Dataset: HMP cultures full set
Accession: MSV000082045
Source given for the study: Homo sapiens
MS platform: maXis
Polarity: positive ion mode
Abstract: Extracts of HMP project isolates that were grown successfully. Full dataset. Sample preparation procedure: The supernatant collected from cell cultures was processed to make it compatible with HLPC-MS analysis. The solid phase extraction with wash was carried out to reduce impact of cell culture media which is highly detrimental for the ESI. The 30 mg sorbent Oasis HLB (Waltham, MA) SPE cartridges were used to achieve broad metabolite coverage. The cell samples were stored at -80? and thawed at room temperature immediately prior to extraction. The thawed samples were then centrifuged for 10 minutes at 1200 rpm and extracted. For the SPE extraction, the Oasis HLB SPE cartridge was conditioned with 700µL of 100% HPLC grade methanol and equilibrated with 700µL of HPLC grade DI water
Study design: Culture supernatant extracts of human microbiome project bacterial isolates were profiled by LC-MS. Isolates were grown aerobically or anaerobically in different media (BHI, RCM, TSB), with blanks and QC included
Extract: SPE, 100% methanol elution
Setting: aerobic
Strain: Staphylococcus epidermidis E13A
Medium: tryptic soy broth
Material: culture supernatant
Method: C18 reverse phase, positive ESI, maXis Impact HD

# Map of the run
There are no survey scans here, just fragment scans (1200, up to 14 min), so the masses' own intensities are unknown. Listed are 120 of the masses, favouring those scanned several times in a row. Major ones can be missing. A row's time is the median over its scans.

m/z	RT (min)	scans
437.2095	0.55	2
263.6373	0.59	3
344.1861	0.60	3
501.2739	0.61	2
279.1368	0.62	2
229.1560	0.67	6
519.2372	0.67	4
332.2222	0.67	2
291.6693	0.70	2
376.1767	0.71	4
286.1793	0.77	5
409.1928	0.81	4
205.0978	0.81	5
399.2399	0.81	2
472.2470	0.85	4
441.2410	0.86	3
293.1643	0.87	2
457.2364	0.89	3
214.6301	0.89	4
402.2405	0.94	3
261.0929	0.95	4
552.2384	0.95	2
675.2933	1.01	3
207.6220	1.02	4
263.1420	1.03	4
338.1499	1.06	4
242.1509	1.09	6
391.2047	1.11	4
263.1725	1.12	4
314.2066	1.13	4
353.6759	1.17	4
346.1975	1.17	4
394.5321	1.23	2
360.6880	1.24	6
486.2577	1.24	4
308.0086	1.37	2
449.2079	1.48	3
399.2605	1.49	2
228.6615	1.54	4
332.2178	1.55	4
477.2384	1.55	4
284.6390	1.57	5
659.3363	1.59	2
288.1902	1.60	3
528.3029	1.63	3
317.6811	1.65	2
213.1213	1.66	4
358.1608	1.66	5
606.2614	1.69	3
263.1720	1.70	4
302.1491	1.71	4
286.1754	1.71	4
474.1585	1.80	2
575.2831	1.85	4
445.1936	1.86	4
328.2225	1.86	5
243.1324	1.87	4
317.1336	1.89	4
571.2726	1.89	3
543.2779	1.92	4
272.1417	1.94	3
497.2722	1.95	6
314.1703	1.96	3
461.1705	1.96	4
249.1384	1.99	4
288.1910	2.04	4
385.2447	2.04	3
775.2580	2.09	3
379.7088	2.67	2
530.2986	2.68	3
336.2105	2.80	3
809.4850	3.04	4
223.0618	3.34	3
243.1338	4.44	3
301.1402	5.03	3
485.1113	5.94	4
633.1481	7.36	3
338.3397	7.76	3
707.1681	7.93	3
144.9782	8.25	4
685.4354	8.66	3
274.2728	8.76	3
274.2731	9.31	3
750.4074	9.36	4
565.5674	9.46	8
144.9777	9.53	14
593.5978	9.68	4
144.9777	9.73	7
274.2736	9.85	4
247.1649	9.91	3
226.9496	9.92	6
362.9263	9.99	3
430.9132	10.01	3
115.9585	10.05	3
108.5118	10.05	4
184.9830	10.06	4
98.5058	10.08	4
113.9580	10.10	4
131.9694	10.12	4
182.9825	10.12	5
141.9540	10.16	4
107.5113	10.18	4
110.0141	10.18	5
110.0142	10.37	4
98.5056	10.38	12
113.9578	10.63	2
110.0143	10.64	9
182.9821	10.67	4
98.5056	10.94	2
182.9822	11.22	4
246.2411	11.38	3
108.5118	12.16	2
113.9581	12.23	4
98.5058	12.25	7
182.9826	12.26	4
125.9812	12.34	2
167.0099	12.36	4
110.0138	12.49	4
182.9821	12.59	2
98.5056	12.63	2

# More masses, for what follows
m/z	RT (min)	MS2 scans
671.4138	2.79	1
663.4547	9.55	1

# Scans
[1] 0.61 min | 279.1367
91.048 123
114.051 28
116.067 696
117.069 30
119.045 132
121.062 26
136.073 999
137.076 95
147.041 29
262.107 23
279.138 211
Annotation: Likely tyrosyl-proline, NC(Cc1ccc(O)cc1)C(=O)N1CCCC1C(=O)O or a close isomer (C14H18N2O4, [M+H]+). Likely class: Carboxylic acids and derivatives.
Peak formulas, by exact mass: 119.045 C3H7N2O3+

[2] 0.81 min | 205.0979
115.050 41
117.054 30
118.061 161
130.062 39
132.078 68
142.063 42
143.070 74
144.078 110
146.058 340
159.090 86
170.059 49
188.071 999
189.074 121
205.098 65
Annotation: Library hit: Tryptophan; C11H12N2O2; [M+H]+; NC(Cc1c[nH]c2ccccc12)C(=O)O. Alternative with the same formula: O=C(O)CNCc1c[nH]c2ccccc12. Class: Organoheterocyclic compounds / Indoles and derivatives.
Peak formulas, by exact mass: 115.050 C4H7N2O2+ (C7H6 lost); 159.090 C10H11N2+ (CH2O2 lost); 170.059 C11H8NO+ (H2O + NH3 lost); 188.071 C11H10NO2+ (NH3 lost); 205.098 precursor

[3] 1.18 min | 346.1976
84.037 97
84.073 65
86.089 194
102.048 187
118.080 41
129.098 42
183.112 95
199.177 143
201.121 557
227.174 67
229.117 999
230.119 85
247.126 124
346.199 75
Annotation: C15H28N3O6+; most likely C15H27N3O6 as [M+H]+. No structure assigned.
Ranked candidates for C15H27N3O6 [M+H]+: Val-Glu-Val, CC(C)C(N)C(=O)NC(CCC(=O)O)C(=O)NC(C(=O)O)C(C)C, p=0.08; Glu-Val-Val, CC(C)C(NC(=O)C(NC(=O)C(N)CCC(=O)O)C(C)C)C(=O)O, p=0.03; not listed, p=0.89
Peak formulas, by exact mass: 183.112 C9H15N2O2+; 227.174 C12H23N2O2+; 229.117 C10H17N2O4+; 247.126 C10H19N2O5+ (C5H9NO lost); 346.199 precursor

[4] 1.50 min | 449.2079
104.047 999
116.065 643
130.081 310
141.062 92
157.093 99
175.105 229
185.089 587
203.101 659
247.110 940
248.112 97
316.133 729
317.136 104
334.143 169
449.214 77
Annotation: [M+H]+ of C18H32N4O7S; a weak lead is CSCCC(NC(=O)C(NC(=O)C(N)C(C)O)C(C)O)C(=O)N1CCCC1C(=O)O or something close to it. Likely class: Carboxylic acids and derivatives.
Peak formulas, by exact mass: 203.101 C8H15N2O4+; 247.110 C10H19N2O3S+; 334.143 C13H24N3O5S+

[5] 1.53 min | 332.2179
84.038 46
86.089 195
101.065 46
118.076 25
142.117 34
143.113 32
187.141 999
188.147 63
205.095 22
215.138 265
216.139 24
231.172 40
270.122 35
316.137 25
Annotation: C15H30N3O5+; most likely C15H29N3O5 as [M+H]+. No structure assigned.

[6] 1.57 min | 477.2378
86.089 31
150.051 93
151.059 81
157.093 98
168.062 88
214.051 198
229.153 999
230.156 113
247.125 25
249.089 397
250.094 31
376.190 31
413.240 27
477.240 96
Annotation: C20H37N4O7S+; most likely C20H36N4O7S as [M+H]+. No structure assigned. Likely class: Polypeptides.
Ranked candidates for C20H36N4O7S [M+H]+: CCC(C)C(NC(=O)C1CCCN1C(=O)C(CCS(C)=O)NC(=O)C(N)C(C)O)C(=O)O (in silico), p=0.08; CC(C)CC(NC(=O)C1CCCN1C(=O)C(CCS(C)=O)NC(=O)C(N)C(C)O)C(=O)O (in silico), p=0.03; not listed, p=0.89
Peak formulas, by exact mass: 150.051 C3H8N3O4+; 151.059 C5H11O5+; 168.062 C3H10N3O5+; 229.153 C11H21N2O3+; 477.240 precursor

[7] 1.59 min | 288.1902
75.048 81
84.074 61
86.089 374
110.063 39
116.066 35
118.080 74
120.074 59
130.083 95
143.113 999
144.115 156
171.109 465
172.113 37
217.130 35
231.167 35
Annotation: C13H26N3O4+; most likely C13H25N3O4 as [M+H]+. No structure assigned. Much of the strong signal is not assigned to this ion.

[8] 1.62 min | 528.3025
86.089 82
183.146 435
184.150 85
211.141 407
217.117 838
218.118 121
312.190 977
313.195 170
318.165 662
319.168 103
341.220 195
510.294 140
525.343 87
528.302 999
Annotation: C24H42N5O8+; most likely C24H41N5O8 as [M+H]+. No structure assigned. Likely class: Polypeptides.
Ranked candidates for C24H41N5O8 [M+H]+: CCC(C)C(NC(=O)C1CCCN1)C(=O)NC(C(=O)N1CCCC1C(=O)NC(C(=O)O)C(C)O)C(C)O (in silico), p=0.08; CC(C)CC(NC(=O)C1CCCN1)C(=O)NC(C(=O)N1CCCC1C(=O)NC(C(=O)O)C(C)O)C(C)O (in silico), p=0.05; not listed, p=0.87
Peak formulas, by exact mass: 211.141 C6H19N4O4+; 312.190 C15H26N3O4+; 318.165 C13H24N3O6+; 510.294 C24H40N5O7+ (H2O lost); 528.302 precursor

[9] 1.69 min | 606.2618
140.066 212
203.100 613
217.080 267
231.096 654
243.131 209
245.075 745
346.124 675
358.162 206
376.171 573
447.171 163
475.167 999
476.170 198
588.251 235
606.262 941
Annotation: C24H40N5O13+; most likely C24H39N5O13 as [M+H]+. No structure assigned.
Peak formulas, by exact mass: 346.124 C13H20N3O8+; 358.162 C15H24N3O7+; 447.171 C17H27N4O10+; 588.251 C24H38N5O12+ (H2O lost); 606.262 precursor

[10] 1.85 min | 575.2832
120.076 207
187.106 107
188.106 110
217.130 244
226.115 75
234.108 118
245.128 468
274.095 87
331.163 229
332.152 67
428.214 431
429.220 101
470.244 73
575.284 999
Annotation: Likely NC(=O)CCC(NC(=O)C1CCCN1C(=O)C1CCCN1C(=O)C(N)Cc1ccccc1)C(=O)NC(CO)C(=O)O or a close isomer (C27H38N6O8, [M+H]+). Likely class: Polypeptides.
Peak formulas, by exact mass: 120.076 C3H10N3O2+; 188.106 C12H14NO+; 217.130 C8H17N4O3+; 226.115 C5H16N5O5+; 234.108 C8H16N3O5+; 245.128 C14H17N2O2+; 331.163 C18H23N2O4+; 332.152 C21H20N2O2+•; 470.244 C20H34N6O7+•; 575.284 precursor

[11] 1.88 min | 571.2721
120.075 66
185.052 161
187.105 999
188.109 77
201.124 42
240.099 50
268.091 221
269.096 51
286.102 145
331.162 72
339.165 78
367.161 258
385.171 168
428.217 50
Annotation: C24H39N6O10+; most likely C24H38N6O10 as [M+H]+. No structure assigned. This scan alone may not settle the call.
Peak formulas, by exact mass: 201.124 C9H17N2O3+; 286.102 C11H16N3O6+; 385.171 C16H25N4O7+; 428.217 C23H30N3O5+

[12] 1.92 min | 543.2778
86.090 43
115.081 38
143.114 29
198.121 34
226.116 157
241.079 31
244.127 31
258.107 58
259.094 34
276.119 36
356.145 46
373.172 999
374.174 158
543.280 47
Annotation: C23H39N6O9+; most likely C23H38N6O9 as [M+H]+. No structure assigned.
Ranked candidates for C23H38N6O9 [M+H]+: CCC(C)C(NC(=O)CN)C(=O)N1CCCC1C(=O)NC(CCC(N)=O)C(=O)NC(CCC(=O)O)C(=O)O (in silico), p=0.12; CC(C)CC(NC(=O)CN)C(=O)N1CCCC1C(=O)NC(CCC(N)=O)C(=O)NC(CCC(=O)O)C(=O)O (in silico), p=0.09; not listed, p=0.79
Peak formulas, by exact mass: 258.107 C10H16N3O5+; 356.145 C15H22N3O7+; 373.172 C15H25N4O7+; 543.280 precursor

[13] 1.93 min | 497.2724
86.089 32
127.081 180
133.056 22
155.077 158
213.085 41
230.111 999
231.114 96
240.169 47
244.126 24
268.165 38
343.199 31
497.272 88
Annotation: [M+H]+ of C22H36N6O7; a weak lead is CCC(C)C(NC(=O)C1CCCN1C(=O)CN)C(=O)N1CCCC1C(=O)NC(CC(N)=O)C(=O)O or something close to it. Likely class: Polypeptides.
Peak formulas, by exact mass: 240.169 C12H22N3O2+; 497.272 precursor

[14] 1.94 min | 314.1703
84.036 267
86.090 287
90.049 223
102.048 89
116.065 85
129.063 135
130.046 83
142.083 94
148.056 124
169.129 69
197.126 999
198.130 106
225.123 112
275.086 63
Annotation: C14H24N3O5+; most likely C14H23N3O5 as [M+H]+. No structure assigned.

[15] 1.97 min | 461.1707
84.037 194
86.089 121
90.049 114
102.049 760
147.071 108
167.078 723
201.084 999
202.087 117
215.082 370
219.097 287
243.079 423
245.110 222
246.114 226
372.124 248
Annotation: C18H29N4O8S+; most likely C18H28N4O8S as [M+H]+. No structure assigned.
Ranked candidates for C18H28N4O8S [M+H]+: CSCCC(NC(=O)C1CCC(=O)N1)C(=O)NC(CCC(=O)O)C(=O)NC(C)C(=O)O (in silico), p=0.21; not listed, p=0.79
Peak formulas, by exact mass: 215.082 C12H11N2O2+; 219.097 C8H15N2O5+

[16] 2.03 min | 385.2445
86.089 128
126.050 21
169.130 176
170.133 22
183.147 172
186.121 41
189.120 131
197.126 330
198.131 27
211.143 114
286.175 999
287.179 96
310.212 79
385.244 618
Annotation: C18H33N4O5+; most likely C18H32N4O5 as [M+H]+. No structure assigned. Likely class: Polypeptides.
Ranked candidates for C18H32N4O5 [M+H]+: CC(C)CC(NC(=O)C1CCCN1C(=O)C(N)C(C)C)C(=O)NCC(=O)O (in silico), p=0.07; CCC(C)C(NC(=O)C1CCCN1C(=O)C(N)C(C)C)C(=O)NCC(=O)O (in silico), p=0.04; not listed, p=0.89
Peak formulas, by exact mass: 211.143 C11H19N2O2+; 286.175 C13H24N3O4+ (C5H9NO lost); 310.212 C16H28N3O3+ (C2H5NO2 lost); 385.244 precursor

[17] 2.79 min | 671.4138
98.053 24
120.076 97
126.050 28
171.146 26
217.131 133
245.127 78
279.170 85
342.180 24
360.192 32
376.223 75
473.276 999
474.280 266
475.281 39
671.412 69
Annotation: [M+H]+ of C35H54N6O7; a weak lead is CC(C)CC(NC(=O)C(Cc1ccccc1)NC(=O)C1CCCN1C(=O)C1CCCN1C(=O)C(NC(=O)C(N)C(C)C)C(C)C)C(=O)O or something close to it. Likely class: Polypeptides.
Peak formulas, by exact mass: 120.076 C3H10N3O2+; 245.127 C14H17N2O2+; 279.170 C15H23N2O3+; 473.276 C25H37N4O5+; 671.412 precursor

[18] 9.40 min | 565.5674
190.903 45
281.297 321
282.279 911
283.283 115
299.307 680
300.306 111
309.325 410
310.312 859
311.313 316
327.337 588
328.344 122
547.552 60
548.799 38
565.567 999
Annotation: Likely N-[2-(hexadecanoylamino)ethyl]octadecanamide, CCCCCCCCCCCCCCCCCC(=O)NCCNC(=O)CCCCCCCCCCCCCCC or a close isomer (C36H72N2O2, [M+H]+). Likely class: Fatty Acyls. This scan alone may not settle the call.
Peak formulas, by exact mass: 282.279 C18H36NO+; 299.307 C18H39N2O+; 309.325 C20H41N2+; 327.337 C20H43N2O+; 547.552 C36H71N2O+ (H2O lost); 565.567 precursor

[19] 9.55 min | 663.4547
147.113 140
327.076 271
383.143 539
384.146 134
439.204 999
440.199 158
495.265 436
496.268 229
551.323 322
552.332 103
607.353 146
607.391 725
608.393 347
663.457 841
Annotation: Likely Tris(2,4-di-tert-butylphenyl)phosphate, CC(C)(C)c1ccc(OP(=O)(Oc2ccc(C(C)(C)C)cc2C(C)(C)C)Oc2ccc(C(C)(C)C)cc2C(C)(C)C)c(C(C)(C)C)c1 (C42H63O4P, [M+H]+). Likely class: Organic phosphoric acids and derivatives.
Ranked candidates for C42H63O4P [M+H]+: Tris(2,4-di-tert-butylphenyl)phosphate, CC(C)(C)c1ccc(OP(=O)(Oc2ccc(C(C)(C)C)cc2C(C)(C)C)Oc2ccc(C(C)(C)C)cc2C(C)(C)C)c(C(C)(C)C)c1, p=0.79; not listed, p=0.21
Peak formulas, by exact mass: 327.076 C18H16O4P+; 439.204 C26H32O4P+; 495.265 C30H40O4P+; 551.323 C34H48O4P+; 552.332 C34H49O4P+•; 607.391 C38H56O4P+ (C4H8 lost); 663.457 precursor

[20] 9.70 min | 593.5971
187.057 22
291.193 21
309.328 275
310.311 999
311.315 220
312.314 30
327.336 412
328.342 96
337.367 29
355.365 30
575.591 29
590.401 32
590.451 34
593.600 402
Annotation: Likely CCCCCCCCCCCCCCCCCC(=O)NCCNC(=O)CCCCCCCCCCCCCCCCC or a close isomer (C38H76N2O2, [M+H]+). Likely class: Fatty Acyls.
Peak formulas, by exact mass: 309.328 C20H41N2+; 310.311 C20H40NO+; 327.336 C20H43N2O+; 593.600 precursor

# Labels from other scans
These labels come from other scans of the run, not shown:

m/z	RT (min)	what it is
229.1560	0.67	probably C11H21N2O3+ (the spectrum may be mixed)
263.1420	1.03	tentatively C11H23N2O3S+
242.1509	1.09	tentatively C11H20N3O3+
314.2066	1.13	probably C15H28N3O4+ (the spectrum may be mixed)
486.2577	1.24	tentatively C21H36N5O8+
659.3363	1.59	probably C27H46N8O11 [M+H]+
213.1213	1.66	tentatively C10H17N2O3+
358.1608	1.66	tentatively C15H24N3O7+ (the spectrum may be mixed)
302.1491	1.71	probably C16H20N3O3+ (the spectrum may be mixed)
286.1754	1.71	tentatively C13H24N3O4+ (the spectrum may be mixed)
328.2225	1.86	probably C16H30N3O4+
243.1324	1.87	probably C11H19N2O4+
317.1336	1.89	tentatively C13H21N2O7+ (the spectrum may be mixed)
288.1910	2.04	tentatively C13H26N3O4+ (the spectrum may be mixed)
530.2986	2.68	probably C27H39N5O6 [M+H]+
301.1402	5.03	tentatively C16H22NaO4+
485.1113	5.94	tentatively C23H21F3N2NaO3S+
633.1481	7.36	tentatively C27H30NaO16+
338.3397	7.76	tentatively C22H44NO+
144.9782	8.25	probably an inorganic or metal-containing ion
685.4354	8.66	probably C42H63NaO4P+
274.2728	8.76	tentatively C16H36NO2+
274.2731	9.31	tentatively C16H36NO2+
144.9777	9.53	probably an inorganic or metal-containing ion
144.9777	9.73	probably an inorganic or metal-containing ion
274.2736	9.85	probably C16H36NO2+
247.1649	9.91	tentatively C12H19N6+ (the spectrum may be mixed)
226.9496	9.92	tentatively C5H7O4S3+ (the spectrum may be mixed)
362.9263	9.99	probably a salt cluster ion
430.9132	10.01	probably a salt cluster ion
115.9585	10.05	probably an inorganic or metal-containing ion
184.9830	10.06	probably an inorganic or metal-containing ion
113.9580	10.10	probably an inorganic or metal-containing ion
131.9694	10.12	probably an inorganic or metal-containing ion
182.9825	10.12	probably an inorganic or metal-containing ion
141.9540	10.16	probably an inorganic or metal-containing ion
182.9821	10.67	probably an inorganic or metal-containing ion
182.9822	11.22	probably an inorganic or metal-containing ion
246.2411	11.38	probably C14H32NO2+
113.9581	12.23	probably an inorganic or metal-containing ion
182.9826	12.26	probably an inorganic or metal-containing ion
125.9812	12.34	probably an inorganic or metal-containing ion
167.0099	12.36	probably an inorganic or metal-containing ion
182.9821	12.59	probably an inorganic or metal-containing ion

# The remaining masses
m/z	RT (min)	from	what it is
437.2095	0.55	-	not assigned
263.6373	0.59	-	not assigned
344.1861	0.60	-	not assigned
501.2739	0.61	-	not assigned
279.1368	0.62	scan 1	likely tyrosyl-proline or an isomer, C14H18N2O4 [M+H]+
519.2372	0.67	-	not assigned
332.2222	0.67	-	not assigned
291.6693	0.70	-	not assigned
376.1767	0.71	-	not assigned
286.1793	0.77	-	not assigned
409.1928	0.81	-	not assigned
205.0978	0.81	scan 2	putatively Tryptophan or an isomer, C11H12N2O2 [M+H]+
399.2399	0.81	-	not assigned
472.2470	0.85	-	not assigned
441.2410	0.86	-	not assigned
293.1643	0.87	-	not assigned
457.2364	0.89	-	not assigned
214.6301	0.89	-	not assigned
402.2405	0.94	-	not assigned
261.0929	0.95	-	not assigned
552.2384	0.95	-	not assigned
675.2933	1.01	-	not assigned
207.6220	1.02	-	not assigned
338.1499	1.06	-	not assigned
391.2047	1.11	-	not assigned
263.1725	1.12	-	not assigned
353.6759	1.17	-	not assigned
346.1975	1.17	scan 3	probably C15H27N3O6 [M+H]+
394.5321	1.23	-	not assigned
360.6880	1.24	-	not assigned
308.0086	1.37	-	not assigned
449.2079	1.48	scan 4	tentatively CSCCC(NC(=O)C(NC(=O)C(N)C(C)O)C(C)O)C(=O)N1CCCC1C(=O)O or an isomer, C18H32N4O7S [M+H]+
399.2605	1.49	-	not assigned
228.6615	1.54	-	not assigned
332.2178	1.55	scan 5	probably C15H29N3O5 [M+H]+
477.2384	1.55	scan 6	probably C20H36N4O7S [M+H]+
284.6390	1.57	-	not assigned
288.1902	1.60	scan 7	probably C13H25N3O4 [M+H]+ (the spectrum may be mixed)
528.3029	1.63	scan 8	probably C24H41N5O8 [M+H]+
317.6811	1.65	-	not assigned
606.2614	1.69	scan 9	probably C24H39N5O13 [M+H]+
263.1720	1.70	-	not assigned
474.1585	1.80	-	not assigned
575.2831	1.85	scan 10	likely NC(=O)CCC(NC(=O)C1CCCN1C(=O)C1CCCN1C(=O)C(N)Cc1ccccc1)C(=O)NC(CO)C(=O)O or an isomer, C27H38N6O8 [M+H]+
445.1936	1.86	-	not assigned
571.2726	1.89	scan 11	probably C24H38N6O10 [M+H]+
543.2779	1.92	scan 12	probably C23H38N6O9 [M+H]+
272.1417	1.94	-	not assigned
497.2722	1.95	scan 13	tentatively CCC(C)C(NC(=O)C1CCCN1C(=O)CN)C(=O)N1CCCC1C(=O)NC(CC(N)=O)C(=O)O or an isomer, C22H36N6O7 [M+H]+
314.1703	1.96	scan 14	probably C14H23N3O5 [M+H]+
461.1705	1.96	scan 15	probably C18H28N4O8S [M+H]+
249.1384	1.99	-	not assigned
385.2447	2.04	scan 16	probably C18H32N4O5 [M+H]+
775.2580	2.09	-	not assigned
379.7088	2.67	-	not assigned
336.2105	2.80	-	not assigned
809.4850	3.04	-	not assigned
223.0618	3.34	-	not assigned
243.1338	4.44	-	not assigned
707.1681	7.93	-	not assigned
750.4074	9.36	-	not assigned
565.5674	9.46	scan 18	likely N-[2-(hexadecanoylamino)ethyl]octadecanamide or an isomer, C36H72N2O2 [M+H]+, usually a lab contaminant
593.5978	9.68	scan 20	likely CCCCCCCCCCCCCCCCCC(=O)NCCNC(=O)CCCCCCCCCCCCCCCCC or an isomer, C38H76N2O2 [M+H]+, usually a lab contaminant
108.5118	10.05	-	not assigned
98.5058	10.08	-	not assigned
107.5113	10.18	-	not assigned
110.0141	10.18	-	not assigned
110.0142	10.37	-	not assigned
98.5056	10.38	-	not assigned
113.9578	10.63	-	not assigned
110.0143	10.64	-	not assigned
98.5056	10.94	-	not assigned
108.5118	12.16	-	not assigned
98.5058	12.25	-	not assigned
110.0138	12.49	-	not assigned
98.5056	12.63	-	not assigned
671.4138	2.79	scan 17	tentatively CC(C)CC(NC(=O)C(Cc1ccccc1)NC(=O)C1CCCN1C(=O)C1CCCN1C(=O)C(NC(=O)C(N)C(C)C)C(C)C)C(=O)O or an isomer, C35H54N6O7 [M+H]+
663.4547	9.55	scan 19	likely Tris(2,4-di-tert-butylphenyl)phosphate, C42H63O4P [M+H]+, usually a lab contaminant

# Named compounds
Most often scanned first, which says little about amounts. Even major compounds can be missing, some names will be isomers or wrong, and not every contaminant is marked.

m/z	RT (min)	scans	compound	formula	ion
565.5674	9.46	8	likely N-[2-(hexadecanoylamino)ethyl]octadecanamide or an isomer, usually a lab contaminant	C36H72N2O2	[M+H]+
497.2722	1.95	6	tentatively CCC(C)C(NC(=O)C1CCCN1C(=O)CN)C(=O)N1CCCC1C(=O)NC(CC(N)=O)C(=O)O or an isomer	C22H36N6O7	[M+H]+
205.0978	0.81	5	putatively Tryptophan or an isomer	C11H12N2O2	[M+H]+
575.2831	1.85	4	likely NC(=O)CCC(NC(=O)C1CCCN1C(=O)C1CCCN1C(=O)C(N)Cc1ccccc1)C(=O)NC(CO)C(=O)O or an isomer	C27H38N6O8	[M+H]+
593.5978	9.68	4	likely CCCCCCCCCCCCCCCCCC(=O)NCCNC(=O)CCCCCCCCCCCCCCCCC or an isomer, usually a lab contaminant	C38H76N2O2	[M+H]+
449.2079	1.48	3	tentatively CSCCC(NC(=O)C(NC(=O)C(N)C(C)O)C(C)O)C(=O)N1CCCC1C(=O)O or an isomer	C18H32N4O7S	[M+H]+
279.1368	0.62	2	likely tyrosyl-proline or an isomer	C14H18N2O4	[M+H]+
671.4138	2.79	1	tentatively CC(C)CC(NC(=O)C(Cc1ccccc1)NC(=O)C1CCCN1C(=O)C1CCCN1C(=O)C(NC(=O)C(N)C(C)C)C(C)C)C(=O)O or an isomer	C35H54N6O7	[M+H]+
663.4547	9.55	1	likely Tris(2,4-di-tert-butylphenyl)phosphate, usually a lab contaminant	C42H63O4P	[M+H]+